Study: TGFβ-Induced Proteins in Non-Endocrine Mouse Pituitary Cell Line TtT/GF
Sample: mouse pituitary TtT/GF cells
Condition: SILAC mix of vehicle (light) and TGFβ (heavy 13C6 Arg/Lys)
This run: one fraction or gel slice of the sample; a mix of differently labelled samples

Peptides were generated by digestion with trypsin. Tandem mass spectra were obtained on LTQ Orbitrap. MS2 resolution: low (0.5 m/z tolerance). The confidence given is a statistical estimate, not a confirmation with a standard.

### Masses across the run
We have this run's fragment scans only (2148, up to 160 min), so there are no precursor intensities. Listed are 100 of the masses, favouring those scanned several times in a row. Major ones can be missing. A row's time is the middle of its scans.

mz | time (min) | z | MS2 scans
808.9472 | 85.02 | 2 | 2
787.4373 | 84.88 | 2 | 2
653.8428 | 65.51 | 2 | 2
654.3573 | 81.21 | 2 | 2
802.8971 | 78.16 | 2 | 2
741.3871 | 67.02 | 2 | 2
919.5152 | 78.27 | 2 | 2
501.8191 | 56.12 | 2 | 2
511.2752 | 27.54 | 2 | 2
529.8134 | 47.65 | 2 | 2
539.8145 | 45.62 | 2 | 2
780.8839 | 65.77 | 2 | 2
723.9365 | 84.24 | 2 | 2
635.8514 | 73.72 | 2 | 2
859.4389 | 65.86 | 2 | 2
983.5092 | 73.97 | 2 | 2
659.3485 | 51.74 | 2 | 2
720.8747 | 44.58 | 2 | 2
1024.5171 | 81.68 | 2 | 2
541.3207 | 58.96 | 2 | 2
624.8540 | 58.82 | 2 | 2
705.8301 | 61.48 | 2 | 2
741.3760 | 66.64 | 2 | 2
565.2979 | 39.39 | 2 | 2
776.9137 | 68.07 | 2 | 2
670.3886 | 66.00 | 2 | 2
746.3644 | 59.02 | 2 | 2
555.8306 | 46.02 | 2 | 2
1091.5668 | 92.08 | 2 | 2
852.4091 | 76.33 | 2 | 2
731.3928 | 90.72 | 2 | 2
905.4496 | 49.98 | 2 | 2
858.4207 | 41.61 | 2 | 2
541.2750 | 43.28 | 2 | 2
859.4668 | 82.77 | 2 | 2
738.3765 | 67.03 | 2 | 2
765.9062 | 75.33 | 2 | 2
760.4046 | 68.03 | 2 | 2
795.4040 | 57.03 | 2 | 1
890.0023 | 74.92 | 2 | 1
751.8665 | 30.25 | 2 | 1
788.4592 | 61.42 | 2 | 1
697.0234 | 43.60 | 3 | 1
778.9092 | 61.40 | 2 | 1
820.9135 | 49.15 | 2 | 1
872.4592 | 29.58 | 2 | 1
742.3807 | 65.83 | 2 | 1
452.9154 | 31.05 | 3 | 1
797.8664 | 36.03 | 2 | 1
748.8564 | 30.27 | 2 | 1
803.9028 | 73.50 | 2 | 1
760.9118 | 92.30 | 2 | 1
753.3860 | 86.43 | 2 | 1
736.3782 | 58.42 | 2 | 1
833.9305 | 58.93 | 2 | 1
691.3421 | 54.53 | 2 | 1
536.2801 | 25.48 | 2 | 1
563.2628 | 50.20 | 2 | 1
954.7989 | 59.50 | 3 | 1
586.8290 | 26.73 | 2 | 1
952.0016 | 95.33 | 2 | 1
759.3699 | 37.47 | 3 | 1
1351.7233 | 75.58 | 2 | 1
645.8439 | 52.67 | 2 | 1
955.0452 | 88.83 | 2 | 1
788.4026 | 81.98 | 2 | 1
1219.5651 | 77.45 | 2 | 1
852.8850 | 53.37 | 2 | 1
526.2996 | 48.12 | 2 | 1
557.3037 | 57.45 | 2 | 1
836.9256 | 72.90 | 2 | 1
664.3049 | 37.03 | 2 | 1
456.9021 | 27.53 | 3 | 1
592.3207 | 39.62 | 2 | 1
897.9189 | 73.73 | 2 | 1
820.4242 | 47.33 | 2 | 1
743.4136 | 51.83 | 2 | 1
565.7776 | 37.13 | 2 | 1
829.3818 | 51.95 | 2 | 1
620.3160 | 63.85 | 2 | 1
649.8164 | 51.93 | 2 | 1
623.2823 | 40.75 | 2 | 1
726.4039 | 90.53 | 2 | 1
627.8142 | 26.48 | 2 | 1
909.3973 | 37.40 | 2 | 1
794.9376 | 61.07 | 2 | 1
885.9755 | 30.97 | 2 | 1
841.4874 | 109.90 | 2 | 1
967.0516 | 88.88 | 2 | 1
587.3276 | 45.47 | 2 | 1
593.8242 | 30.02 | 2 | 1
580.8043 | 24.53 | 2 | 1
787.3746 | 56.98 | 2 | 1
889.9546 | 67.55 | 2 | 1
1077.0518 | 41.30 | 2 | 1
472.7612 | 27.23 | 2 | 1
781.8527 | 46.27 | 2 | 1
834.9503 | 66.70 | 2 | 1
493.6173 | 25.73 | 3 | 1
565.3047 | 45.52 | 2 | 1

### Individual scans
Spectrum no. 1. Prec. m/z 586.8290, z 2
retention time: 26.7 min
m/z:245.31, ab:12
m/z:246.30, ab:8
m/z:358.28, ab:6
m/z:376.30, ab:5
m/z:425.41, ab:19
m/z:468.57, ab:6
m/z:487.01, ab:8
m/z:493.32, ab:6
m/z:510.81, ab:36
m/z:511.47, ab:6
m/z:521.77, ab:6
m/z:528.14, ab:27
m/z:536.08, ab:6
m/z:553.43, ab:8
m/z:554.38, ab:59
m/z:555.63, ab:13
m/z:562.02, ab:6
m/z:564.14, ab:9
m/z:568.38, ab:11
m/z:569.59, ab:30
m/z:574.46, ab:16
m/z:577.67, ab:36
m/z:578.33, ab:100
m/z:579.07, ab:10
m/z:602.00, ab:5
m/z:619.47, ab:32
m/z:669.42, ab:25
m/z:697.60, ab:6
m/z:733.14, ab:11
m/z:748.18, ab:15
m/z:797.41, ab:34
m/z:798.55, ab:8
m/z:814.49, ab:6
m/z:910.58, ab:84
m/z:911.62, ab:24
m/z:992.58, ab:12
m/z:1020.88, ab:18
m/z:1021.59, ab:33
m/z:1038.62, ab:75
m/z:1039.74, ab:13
Best candidate: K(+6)QLQDEMLR(+6) (confident, 99%)
Source protein: Prelamin-A/C (Lmna, P48678)
Peak annotations: 245.31 b2-18 | 358.28 b3-18 | 376.30 b3 | 425.41 y3 | 554.38 y4 | 577.67 p-18^2+ | 619.47 b5 | 669.42 y5 | 797.41 y6 | 798.55 y6 M+1 | 910.58 y7 | 911.62 y7 M+1 | 992.58 b8 | 1021.59 y8-17 | 1038.62 y8 | 1039.74 y8 M+1

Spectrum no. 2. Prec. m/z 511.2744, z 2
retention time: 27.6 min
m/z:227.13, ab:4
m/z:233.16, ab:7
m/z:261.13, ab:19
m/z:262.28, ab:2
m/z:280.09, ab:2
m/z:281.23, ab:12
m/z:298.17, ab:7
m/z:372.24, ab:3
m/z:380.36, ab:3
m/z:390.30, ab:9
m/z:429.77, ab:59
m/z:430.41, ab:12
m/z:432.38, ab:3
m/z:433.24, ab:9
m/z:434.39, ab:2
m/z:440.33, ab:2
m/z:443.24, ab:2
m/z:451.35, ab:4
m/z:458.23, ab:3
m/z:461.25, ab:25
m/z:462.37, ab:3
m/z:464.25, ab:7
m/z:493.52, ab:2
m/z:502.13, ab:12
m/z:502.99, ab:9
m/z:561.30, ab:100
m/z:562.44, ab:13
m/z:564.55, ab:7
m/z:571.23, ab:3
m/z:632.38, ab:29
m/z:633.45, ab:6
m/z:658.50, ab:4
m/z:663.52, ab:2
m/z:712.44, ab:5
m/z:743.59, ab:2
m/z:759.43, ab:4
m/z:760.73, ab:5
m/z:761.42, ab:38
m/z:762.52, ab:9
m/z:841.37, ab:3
Best candidate: YPEAPPSVR(+6) (confident, 99%)
Source protein: Ubiquitin-conjugating enzyme E2 variant 1 (Ube2v1, Q9CZY3) (or a close relative)
Peak annotations: 233.16 a2 | 261.13 b2 | 280.09 y2 | 281.23 y5^2+ | 390.30 b3 | 429.77 y8^2+ | 433.24 a4 | 443.24 b4-18 | 461.25 b4 | 462.37 b4 M+1 | 464.25 y4 | 502.13 p-18^2+ | 561.30 y5 | 562.44 y5 M+1 | 632.38 y6 | 633.45 y6 M+1 | 761.42 y7 | 762.52 y7 M+1 | 841.37 b8

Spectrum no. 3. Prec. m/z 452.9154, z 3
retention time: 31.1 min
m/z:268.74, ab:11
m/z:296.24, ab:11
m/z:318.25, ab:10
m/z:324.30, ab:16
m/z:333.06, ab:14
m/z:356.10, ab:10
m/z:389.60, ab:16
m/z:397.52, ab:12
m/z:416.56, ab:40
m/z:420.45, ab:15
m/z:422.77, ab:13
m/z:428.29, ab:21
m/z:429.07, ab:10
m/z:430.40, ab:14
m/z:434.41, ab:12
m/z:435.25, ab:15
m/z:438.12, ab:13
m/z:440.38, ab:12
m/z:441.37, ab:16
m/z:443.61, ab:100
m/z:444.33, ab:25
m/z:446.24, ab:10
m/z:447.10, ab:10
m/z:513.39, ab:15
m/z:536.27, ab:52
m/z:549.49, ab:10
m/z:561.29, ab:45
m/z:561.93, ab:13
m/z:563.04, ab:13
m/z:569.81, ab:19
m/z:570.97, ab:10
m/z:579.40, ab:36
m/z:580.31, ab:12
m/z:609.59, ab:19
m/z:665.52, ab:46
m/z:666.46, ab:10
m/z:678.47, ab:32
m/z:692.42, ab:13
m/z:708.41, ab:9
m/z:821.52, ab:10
Best candidate: TK(+6)DDIIEFAHR(+6) (confident, 99%)
Source protein: Protein disulfide-isomerase TMX3 (Tmx3, Q8BXZ1)
Peak annotations: 318.25 y2 | 446.24 y7^2+ | 536.27 y4 | 561.29 y9^2+ | 579.40 b5 | 580.31 b5 M+1 | 665.52 y5 | 666.46 y5 M+1 | 692.42 b6 | 821.52 b7

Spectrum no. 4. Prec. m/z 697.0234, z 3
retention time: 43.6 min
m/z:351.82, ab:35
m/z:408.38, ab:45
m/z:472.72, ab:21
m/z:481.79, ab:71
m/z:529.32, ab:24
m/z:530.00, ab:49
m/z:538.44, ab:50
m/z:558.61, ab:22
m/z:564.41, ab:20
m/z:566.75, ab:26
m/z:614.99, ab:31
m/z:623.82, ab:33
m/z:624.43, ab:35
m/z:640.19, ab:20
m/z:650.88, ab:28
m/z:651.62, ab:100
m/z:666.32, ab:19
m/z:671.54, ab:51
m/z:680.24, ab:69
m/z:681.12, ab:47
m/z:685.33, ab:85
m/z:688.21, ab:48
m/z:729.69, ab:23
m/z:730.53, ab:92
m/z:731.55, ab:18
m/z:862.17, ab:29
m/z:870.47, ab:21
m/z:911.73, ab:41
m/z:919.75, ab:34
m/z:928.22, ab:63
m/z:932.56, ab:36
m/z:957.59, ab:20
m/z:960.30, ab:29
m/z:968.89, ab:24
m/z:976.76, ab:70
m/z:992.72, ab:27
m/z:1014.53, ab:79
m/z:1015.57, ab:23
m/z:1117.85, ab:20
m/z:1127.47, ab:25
Best candidate: HPDSHQLFIGNLPHEVDK(+6) (confident, 99%)
Source protein: Ras GTPase-activating protein-binding protein 1 (G3bp1, P97855)
Peak annotations: 351.82 b6^2+ | 408.38 b7^2+ | 481.79 b8^2+ | 529.32 b9-18^2+ | 538.44 b9^2+ | 564.41 y10^2+ | 566.75 b10^2+ | 623.82 b11^2+ | 651.62 y17^3+ | 680.24 b12^2+ | 730.53 y6 | 731.55 y6 M+1 | 862.17 b15^2+ | 870.47 y15^2+ | 911.73 b16^2+ | 928.22 y16^2+ | 957.59 y8 | 968.89 b17^2+ | 976.76 y17^2+ | 1014.53 y9 | 1015.57 y9 M+1 | 1127.47 y10

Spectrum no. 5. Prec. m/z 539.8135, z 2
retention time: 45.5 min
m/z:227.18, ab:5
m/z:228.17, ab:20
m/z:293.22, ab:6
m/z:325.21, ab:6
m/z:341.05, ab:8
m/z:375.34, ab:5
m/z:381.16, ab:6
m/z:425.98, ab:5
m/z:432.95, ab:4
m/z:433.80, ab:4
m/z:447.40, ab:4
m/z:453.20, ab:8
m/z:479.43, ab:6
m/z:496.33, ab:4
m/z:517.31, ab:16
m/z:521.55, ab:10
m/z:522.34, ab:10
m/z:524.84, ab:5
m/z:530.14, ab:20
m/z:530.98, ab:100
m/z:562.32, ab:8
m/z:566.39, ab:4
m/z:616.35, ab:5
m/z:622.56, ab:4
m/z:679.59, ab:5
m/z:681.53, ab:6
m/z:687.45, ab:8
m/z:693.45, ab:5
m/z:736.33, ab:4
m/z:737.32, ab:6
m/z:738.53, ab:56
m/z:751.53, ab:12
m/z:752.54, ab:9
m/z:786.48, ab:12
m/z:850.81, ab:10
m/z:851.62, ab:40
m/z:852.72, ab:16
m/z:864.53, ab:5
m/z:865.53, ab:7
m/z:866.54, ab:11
Best candidate: LNIGDLQATK(+6) (confident, 99%)
Source protein: 26S proteasome non-ATPase regulatory subunit 13 (Psmd13, Q9WVJ2)
Peak annotations: 228.17 b2 | 325.21 y3 | 341.05 b3 | 381.16 b4-17 | 453.20 y4 | 496.33 b5-17 | 530.98 p-18^2+ | 566.39 y5 | 681.53 y6 | 736.33 b7-18 | 737.32 b7-17 | 738.53 y7 | 851.62 y8 | 852.72 y8 M+1

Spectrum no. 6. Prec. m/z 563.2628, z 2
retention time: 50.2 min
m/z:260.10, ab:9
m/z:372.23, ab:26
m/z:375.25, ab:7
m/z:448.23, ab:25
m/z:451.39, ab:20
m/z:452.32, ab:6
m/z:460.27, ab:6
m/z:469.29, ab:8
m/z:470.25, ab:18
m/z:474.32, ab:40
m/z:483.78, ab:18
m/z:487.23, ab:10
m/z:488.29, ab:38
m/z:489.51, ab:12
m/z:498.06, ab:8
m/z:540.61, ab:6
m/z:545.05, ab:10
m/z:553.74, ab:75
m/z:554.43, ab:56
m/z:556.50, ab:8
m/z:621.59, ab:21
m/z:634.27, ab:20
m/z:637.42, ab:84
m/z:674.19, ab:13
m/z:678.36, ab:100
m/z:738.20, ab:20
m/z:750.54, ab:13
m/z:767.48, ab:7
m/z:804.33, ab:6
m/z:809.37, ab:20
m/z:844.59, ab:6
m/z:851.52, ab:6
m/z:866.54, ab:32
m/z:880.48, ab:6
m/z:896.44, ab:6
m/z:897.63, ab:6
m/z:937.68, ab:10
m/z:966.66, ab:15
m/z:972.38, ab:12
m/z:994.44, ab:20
Best candidate: MGAGMGFGLER (confident, 99%)
Source protein: Heterogeneous nuclear ribonucleoprotein M (Hnrnpm, Q9D0E1)
Peak annotations: 260.10 b3 | 448.23 b5 | 460.27 y9-18^2+ | 469.29 y9^2+ | 474.32 y4 | 487.23 b6-18 | 498.06 y10^2+ | 554.43 p-18^2+ | 621.59 y5 | 634.27 b7-18 | 678.36 y6 | 804.33 b9-18 | 809.37 y7 | 866.54 y8 | 937.68 y9 | 994.44 y10

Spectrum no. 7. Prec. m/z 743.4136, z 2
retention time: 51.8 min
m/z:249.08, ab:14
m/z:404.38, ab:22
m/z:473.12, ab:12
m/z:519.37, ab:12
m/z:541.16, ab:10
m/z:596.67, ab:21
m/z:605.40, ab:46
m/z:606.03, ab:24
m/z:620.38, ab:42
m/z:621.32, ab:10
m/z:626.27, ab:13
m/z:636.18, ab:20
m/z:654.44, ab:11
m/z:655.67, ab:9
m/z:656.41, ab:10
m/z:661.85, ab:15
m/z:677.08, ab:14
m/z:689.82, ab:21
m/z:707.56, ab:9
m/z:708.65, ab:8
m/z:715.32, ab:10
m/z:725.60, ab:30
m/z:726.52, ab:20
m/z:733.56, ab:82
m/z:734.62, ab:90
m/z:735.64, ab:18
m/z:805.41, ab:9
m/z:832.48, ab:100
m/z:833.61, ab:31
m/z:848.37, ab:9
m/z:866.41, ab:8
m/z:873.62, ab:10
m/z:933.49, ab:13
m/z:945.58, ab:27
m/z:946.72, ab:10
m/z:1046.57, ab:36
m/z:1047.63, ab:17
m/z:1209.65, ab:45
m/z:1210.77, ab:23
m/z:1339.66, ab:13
Best candidate: YLYTLVITDKEK (confident, 99%)
Source protein: Large ribosomal subunit protein eL38 (Rpl38, Q9JJI8)
Peak annotations: 249.08 a2 | 404.38 y3 | 519.37 y4 | 541.16 b4 | 605.40 y10^2+ | 620.38 y5 | 621.32 y5 M+1 | 626.27 a5 | 636.18 b5-18 | 654.44 b5 | 715.32 y6-18 | 733.56 y6 | 734.62 p-18^2+ | 832.48 y7 | 833.61 y7 M+1 | 848.37 b7-18 | 866.41 b7 | 945.58 y8 | 946.72 y8 M+1 | 1046.57 y9 | 1047.63 y9 M+1 | 1209.65 y10 | 1339.66 b11

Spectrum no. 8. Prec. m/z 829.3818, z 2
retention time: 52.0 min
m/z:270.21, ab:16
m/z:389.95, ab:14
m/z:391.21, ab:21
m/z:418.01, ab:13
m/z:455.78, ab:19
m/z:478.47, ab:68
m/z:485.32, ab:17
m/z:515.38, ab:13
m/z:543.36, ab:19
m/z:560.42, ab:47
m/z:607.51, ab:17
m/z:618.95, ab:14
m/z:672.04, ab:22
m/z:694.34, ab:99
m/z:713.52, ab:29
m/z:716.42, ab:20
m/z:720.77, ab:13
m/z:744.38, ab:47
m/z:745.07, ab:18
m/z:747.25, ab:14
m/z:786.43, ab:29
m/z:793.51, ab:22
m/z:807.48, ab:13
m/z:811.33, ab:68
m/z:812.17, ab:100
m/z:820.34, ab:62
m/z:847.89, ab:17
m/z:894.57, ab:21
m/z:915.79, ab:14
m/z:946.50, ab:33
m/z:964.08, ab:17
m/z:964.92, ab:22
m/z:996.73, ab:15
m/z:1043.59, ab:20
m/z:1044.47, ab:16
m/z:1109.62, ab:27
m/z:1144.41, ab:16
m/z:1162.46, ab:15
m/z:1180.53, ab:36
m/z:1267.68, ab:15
Best candidate: GISC(cam)MNTTVSESPFK (confident, 99%)
Source protein: Inorganic pyrophosphatase (Ppa1, Q9D819)
Peak annotations: 391.21 y3 | 418.01 b4 | 478.47 y4 | 607.51 y5 | 694.34 y6 | 744.38 y13^2+ | 747.25 b7-17 | 793.51 y7 | 820.34 p-18^2+ | 894.57 y8 | 946.50 b9-18 | 1109.62 y10 | 1162.46 b11-18 | 1180.53 b11 | 1267.68 b12

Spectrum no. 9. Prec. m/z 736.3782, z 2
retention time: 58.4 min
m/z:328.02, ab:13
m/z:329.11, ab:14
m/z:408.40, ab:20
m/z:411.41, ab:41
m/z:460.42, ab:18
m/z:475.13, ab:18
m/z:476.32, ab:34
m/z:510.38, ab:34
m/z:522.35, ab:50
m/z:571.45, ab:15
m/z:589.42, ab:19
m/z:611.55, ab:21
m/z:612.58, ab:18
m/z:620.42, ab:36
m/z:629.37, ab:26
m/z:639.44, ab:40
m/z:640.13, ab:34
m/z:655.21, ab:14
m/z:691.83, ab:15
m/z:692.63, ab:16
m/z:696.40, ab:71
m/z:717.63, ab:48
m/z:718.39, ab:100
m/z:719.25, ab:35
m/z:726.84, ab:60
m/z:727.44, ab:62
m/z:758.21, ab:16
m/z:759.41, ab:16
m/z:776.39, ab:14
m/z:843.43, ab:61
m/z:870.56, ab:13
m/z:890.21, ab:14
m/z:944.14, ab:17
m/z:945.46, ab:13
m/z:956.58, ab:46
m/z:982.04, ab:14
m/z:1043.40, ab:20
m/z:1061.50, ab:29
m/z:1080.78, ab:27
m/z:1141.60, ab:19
Best candidate: DNTGQIFSVVSNGK(+6) (probable, 90%)
Source protein: Thrombospondin-1 (Thbs1, P35441)
Peak annotations: 411.41 y4 | 510.38 y5 | 571.45 y11^2+ | 629.37 b6 | 696.40 y7 | 727.44 p-18^2+ | 776.39 b7 | 843.43 y8 | 945.46 b9-17 | 956.58 y9 | 1043.40 b10-18 | 1061.50 b10 | 1141.60 y11

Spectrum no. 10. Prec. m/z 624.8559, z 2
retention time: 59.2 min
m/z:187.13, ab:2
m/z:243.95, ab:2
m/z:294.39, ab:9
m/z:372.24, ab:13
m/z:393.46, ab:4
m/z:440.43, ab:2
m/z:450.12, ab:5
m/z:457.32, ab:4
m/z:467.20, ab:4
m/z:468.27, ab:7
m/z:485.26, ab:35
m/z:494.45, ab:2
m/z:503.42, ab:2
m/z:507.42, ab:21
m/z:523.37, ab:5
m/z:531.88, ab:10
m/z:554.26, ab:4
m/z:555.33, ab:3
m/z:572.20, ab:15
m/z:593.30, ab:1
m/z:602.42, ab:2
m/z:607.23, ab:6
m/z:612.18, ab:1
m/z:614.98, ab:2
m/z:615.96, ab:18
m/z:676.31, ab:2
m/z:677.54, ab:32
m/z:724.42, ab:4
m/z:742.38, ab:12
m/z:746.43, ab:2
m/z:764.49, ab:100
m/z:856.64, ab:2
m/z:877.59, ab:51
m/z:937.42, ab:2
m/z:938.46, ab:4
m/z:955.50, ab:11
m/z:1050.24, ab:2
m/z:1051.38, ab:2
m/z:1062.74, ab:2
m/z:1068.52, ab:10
Best candidate: DAGQISGLNVLR(+6) (confident, 99%)
Source protein: Stress-70 protein, mitochondrial (Hspa9, P38647)
Peak annotations: 187.13 b2 | 294.39 y2 | 372.24 b4 | 393.46 y3 | 457.32 a5 | 467.20 b5-18 | 468.27 b5-17 | 485.26 b5 | 503.42 y9^2+ | 507.42 y4 | 531.88 y10^2+ | 554.26 b6-18 | 572.20 b6 | 615.96 p-18^2+ | 677.54 y6 | 724.42 b8-18 | 742.38 b8 | 746.43 y7-18 | 764.49 y7 | 877.59 y8 | 938.46 b10-17 | 955.50 b10 | 1051.38 b11-17 | 1068.52 b11

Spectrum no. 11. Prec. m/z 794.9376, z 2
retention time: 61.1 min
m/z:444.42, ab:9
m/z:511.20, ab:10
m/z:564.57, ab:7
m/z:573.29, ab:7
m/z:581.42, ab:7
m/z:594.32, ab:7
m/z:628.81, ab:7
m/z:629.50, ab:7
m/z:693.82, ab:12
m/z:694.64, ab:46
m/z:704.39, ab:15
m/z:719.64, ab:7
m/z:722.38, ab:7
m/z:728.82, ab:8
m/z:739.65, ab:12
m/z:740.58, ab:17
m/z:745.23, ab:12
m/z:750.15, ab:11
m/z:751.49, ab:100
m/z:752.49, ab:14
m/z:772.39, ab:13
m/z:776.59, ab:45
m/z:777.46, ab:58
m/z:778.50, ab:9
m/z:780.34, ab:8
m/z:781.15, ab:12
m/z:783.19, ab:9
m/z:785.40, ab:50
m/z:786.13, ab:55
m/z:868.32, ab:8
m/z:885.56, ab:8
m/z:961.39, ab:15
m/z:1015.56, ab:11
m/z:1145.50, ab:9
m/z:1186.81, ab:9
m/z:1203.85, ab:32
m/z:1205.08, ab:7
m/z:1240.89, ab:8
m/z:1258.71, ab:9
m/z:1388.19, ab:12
Best candidate: VTGQNQEQFLLLAK (confident, 99%)
Source protein: COP9 signalosome complex subunit 7a (Cops7a, Q9CZ04)
Peak annotations: 444.42 y4 | 694.64 y12^2+ | 704.39 y6 | 786.13 p-18^2+ | 868.32 b8-17 | 885.56 b8 | 961.39 y8 | 1015.56 b9-17 | 1145.50 b10 | 1203.85 y10 | 1258.71 b11

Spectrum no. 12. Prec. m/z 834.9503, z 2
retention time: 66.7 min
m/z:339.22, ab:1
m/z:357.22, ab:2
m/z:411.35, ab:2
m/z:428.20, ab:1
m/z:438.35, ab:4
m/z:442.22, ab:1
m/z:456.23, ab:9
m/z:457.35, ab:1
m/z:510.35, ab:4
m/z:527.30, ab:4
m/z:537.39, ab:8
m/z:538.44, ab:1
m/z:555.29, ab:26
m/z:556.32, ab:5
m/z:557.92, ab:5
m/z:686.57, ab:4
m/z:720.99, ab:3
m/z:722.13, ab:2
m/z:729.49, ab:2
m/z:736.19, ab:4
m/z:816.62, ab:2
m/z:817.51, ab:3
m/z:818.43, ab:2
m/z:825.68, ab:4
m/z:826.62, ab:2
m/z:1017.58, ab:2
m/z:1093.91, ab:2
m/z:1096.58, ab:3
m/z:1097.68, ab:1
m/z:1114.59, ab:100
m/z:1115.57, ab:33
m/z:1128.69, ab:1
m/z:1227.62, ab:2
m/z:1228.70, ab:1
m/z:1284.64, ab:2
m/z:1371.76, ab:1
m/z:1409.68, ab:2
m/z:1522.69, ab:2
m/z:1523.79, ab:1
Best candidate: VVVSGLPPSGSWQDLK (confident, 99%)
Source protein: Serine/arginine-rich splicing factor 1 (Srsf1, Q6PDM2)
Peak annotations: 442.22 b5 | 527.30 a6 | 537.39 b6-18 | 538.44 b6-18 M+1 | 555.29 b6 | 556.32 b6 M+1 | 557.92 y10^2+ | 686.57 y13^2+ | 1017.58 y9 | 1096.58 y10-18 | 1097.68 y10-18 M+1 | 1114.59 y10 | 1115.57 y10 M+1 | 1284.64 y12 | 1409.68 b14 | 1522.69 b15 | 1523.79 b15 M+1

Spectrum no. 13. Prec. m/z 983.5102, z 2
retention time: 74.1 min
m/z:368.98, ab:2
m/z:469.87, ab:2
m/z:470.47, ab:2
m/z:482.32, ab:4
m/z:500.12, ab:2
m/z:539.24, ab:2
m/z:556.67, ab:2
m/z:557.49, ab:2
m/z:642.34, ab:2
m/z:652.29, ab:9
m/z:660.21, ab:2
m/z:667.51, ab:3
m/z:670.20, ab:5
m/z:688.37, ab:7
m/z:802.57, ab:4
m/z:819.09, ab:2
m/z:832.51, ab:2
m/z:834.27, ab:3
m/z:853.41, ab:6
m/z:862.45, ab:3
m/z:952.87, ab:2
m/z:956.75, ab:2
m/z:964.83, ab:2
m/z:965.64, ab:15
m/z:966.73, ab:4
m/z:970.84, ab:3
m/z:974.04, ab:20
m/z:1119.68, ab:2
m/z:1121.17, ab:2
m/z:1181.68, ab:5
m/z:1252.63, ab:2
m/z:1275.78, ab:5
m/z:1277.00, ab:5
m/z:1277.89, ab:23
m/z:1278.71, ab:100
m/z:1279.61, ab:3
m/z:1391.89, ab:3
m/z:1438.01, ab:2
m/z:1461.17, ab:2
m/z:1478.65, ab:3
Best candidate: WLSTSIPEAQWQSSLAR(+6) (confident, 99%)
Source protein: Fatty acid synthase (Fasn, P19096)
Peak annotations: 470.47 b4-18 | 539.24 y5 | 667.51 y6 | 688.37 b6 | 834.27 y15^2+ | 853.41 y7 | 974.04 p-18^2+ | 1181.68 y10 | 1278.71 y11 | 1279.61 y11 M+1 | 1391.89 y12 | 1478.65 y13

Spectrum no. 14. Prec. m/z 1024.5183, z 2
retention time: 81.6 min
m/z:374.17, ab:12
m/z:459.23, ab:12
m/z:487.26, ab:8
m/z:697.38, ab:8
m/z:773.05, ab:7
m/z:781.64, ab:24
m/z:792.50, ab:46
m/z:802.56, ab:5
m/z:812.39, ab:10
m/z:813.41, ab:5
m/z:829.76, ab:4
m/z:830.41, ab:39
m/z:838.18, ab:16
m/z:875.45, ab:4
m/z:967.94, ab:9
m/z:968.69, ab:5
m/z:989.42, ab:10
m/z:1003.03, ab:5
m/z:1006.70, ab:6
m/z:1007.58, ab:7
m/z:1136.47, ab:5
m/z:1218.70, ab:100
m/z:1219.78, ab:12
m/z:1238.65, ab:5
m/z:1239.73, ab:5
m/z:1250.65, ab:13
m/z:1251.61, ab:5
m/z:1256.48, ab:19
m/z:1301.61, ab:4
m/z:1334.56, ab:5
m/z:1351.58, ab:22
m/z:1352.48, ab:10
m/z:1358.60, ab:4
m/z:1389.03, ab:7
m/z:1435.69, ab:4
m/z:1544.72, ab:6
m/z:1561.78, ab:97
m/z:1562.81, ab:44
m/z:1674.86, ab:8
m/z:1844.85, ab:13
Best candidate: IPYLPITNFNQNWQDGK (confident, 99%)
Source protein: Filamin-B (Flnb, Q80X90)
Peak annotations: 374.17 b3 | 459.23 a4 | 487.26 b4 | 697.38 b6 | 781.64 y13^2+ | 838.18 y14^2+ | 875.45 y7 | 967.94 y16^2+ | 989.42 y8 | 1136.47 y9 | 1250.65 y10 | 1251.61 y10 M+1 | 1301.61 b11 | 1334.56 y11-17 | 1351.58 y11 | 1352.48 y11 M+1 | 1544.72 y13-17 | 1561.78 y13 | 1562.81 y13 M+1 | 1674.86 y14 | 1844.85 b15

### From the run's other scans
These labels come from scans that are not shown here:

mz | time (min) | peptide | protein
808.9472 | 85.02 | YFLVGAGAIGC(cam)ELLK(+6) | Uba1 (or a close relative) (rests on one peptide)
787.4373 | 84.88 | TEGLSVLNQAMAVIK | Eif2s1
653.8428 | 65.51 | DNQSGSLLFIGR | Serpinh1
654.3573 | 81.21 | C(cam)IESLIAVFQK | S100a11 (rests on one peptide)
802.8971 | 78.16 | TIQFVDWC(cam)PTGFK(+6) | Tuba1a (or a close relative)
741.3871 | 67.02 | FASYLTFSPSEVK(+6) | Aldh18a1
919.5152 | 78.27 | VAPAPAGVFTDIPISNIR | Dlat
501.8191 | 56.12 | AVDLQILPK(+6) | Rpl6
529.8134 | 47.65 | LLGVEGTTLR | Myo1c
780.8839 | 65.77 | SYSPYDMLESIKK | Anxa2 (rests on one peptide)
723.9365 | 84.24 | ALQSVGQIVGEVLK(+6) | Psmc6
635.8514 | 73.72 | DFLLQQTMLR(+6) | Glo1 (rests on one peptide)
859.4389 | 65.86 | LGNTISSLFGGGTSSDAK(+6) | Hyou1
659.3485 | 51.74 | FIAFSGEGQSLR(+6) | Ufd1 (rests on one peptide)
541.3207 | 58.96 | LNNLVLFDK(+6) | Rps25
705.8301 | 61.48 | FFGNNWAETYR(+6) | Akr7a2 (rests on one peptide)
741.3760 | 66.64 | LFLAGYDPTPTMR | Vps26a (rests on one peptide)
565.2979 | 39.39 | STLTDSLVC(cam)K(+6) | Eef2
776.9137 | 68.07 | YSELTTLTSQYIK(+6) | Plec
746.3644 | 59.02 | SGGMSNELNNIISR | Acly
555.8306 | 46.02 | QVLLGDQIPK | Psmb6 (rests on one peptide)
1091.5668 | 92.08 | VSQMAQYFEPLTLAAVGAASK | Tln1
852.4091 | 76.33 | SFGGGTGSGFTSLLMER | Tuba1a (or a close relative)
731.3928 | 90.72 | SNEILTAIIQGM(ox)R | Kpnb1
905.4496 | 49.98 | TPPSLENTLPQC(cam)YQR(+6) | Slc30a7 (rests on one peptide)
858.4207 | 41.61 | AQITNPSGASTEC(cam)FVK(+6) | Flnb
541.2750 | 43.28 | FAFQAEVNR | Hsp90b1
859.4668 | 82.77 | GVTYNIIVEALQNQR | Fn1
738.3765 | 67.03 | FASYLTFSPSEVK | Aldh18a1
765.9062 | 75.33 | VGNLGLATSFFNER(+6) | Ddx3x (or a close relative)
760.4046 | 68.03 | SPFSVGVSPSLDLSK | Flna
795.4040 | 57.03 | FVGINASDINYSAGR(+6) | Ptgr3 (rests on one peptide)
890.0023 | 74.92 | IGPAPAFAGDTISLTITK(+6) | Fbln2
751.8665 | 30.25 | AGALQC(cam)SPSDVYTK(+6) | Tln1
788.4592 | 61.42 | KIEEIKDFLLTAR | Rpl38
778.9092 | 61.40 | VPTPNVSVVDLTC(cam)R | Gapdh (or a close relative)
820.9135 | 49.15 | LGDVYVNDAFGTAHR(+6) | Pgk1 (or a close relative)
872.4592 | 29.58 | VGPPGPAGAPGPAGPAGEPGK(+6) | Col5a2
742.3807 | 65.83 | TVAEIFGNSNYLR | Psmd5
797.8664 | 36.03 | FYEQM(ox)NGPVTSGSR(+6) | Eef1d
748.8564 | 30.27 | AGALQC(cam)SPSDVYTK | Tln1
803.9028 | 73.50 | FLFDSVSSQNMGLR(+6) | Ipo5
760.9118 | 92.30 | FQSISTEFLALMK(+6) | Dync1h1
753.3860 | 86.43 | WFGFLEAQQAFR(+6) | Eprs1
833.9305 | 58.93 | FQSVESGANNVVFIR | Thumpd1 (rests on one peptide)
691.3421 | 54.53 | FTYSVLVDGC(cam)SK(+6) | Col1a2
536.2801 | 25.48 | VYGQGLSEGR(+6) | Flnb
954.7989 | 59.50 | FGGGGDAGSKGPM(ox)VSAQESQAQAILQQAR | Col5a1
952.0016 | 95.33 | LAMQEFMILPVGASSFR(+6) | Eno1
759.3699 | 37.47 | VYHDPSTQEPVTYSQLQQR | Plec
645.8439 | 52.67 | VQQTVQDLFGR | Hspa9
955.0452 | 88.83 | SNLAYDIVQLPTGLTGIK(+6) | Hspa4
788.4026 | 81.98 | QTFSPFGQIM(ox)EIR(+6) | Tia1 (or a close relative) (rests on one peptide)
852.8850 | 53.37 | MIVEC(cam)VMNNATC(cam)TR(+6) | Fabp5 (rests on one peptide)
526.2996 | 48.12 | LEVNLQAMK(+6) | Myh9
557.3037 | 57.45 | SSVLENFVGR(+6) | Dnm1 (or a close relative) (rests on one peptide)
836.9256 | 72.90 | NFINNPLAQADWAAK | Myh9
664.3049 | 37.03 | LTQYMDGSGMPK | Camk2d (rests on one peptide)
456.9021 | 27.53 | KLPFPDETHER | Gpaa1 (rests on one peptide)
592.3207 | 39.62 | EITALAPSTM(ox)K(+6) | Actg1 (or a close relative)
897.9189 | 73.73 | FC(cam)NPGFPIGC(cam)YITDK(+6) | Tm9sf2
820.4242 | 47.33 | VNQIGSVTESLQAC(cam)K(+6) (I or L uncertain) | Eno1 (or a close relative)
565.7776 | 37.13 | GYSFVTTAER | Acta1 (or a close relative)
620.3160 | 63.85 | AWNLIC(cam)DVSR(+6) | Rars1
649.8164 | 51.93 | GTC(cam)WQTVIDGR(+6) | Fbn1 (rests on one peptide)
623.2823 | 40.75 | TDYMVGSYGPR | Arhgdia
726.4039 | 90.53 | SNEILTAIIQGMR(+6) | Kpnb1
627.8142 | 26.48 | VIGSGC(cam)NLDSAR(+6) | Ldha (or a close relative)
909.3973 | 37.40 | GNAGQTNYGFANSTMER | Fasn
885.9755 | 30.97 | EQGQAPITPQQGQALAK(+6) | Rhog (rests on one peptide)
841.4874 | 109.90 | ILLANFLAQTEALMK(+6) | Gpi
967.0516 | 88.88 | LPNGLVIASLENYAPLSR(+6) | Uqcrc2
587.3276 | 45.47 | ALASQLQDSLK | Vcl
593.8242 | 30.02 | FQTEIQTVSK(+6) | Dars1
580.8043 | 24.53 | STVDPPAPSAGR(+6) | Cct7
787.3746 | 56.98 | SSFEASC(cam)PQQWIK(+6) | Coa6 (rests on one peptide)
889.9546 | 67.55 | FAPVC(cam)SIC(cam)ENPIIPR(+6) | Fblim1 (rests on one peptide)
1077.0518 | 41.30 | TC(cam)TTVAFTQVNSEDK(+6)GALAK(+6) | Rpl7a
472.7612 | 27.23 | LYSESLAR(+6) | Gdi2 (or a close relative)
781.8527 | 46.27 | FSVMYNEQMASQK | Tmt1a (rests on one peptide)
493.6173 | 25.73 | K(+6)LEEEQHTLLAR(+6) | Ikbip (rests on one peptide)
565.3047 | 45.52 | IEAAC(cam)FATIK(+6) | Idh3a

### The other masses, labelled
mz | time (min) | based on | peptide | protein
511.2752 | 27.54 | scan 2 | YPEAPPSVR(+6) | Ube2v1 (or a close relative)
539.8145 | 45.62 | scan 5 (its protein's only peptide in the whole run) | LNIGDLQATK(+6) | Psmd13 (rests on one peptide)
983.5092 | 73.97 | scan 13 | WLSTSIPEAQWQSSLAR(+6) | Fasn
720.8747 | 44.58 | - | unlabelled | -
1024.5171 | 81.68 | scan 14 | IPYLPITNFNQNWQDGK | Flnb
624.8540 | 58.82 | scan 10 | DAGQISGLNVLR(+6) | Hspa9
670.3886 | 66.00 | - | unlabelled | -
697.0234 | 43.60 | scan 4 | HPDSHQLFIGNLPHEVDK(+6) | G3bp1
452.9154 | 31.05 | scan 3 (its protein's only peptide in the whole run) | TK(+6)DDIIEFAHR(+6) | Tmx3 (rests on one peptide)
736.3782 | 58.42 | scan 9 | DNTGQIFSVVSNGK(+6) | Thbs1
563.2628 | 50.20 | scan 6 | MGAGMGFGLER | Hnrnpm
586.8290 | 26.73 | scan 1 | K(+6)QLQDEMLR(+6) | Lmna
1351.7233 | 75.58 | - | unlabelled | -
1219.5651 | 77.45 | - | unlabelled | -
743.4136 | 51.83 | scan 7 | YLYTLVITDKEK | Rpl38
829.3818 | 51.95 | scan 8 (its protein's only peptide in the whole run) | GISC(cam)MNTTVSESPFK | Ppa1 (rests on one peptide)
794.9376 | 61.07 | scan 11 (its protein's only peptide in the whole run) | VTGQNQEQFLLLAK | Cops7a (rests on one peptide)
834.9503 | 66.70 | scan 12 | VVVSGLPPSGSWQDLK | Srsf1

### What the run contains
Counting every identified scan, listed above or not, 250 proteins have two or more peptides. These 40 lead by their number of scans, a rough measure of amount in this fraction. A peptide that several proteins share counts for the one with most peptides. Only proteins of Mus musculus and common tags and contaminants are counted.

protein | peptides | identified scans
Histone H4 (H4c1, P62806) | 2 | 60
Plectin (Plec, Q9QXS1) | 28 | 42
Fibronectin (Fn1, P11276) | 14 | 25
Filamin-A (Flna, Q8BTM8) | 12 | 22
Filamin-B (Flnb, Q80X90) | 12 | 21
Collagen alpha-2(I) chain (Col1a2, Q01149) | 12 | 21
Myosin-9 (Myh9, Q8VDD5) | 6 | 19
Collagen alpha-1(I) chain (Col1a1, P11087) | 10 | 18
Talin-1 (Tln1, P26039) | 10 | 16
Vinculin (Vcl, Q64727) | 10 | 16
AHNAK nucleoprotein (Ahnak, E9Q616) | 9 | 15
Importin-5 (Ipo5, Q8BKC5) | 6 | 14
ATP synthase F(1) complex catalytic subunit beta, mitochondrial (Atp5f1b, P56480) | 5 | 14
Prolow-density lipoprotein receptor-related protein 1 (Lrp1, Q91ZX7) | 9 | 13
Heat shock protein HSP 90-beta (Hsp90ab1, P11499) | 7 | 12
Tubulin beta-4B chain (Tubb4b, P68372) | 5 | 12
Tubulin alpha-1A chain (Tuba1a, P68369) (or a close relative) | 5 | 12
Actin, cytoplasmic 2 (Actg1, P63260) (or a close relative) | 3 | 12
Phosphoglycerate kinase 1 (Pgk1, P09411) | 5 | 10
Clathrin heavy chain 1 (Cltc, Q68FD5) | 6 | 9
Elongation factor 1-delta (Eef1d, P57776) | 5 | 9
Delta-1-pyrroline-5-carboxylate synthase (Aldh18a1, Q9Z110) | 5 | 9
Large ribosomal subunit protein eL8 (Rpl7a, P12970) | 4 | 9
Alpha-enolase (Eno1, P17182) | 2 | 9
Cytoplasmic dynein 1 heavy chain 1 (Dync1h1, Q9JHU4) | 6 | 8
Spectrin alpha chain, non-erythrocytic 1 (Sptan1, P16546) | 6 | 8
Prelamin-A/C (Lmna, P48678) | 5 | 8
Threonine--tRNA ligase 1, cytoplasmic (Tars1, Q9D0R2) | 5 | 8
Protein disulfide-isomerase (P4hb, P09103) | 4 | 8
Stress-70 protein, mitochondrial (Hspa9, P38647) | 4 | 8
Endoplasmic reticulum chaperone BiP (Hspa5, P20029) | 4 | 8
Small ribosomal subunit protein eS25 (Rps25, P62852) | 3 | 8
Filamin-C (Flnc, Q8VHX6) | 6 | 7
Heterogeneous nuclear ribonucleoprotein M (Hnrnpm, Q9D0E1) | 6 | 7
26S proteasome non-ATPase regulatory subunit 1 (Psmd1, Q3TXS7) | 5 | 7
Heat shock cognate 71 kDa protein (Hspa8, P63017) | 5 | 7
Large ribosomal subunit protein uL4 (Rpl4, Q9D8E6) | 4 | 7
ATP-dependent 6-phosphofructokinase, liver type (Pfkl, P12382) | 4 | 7
Endoplasmin (Hsp90b1, P08113) | 4 | 7
Fatty acid synthase (Fasn, P19096) | 4 | 7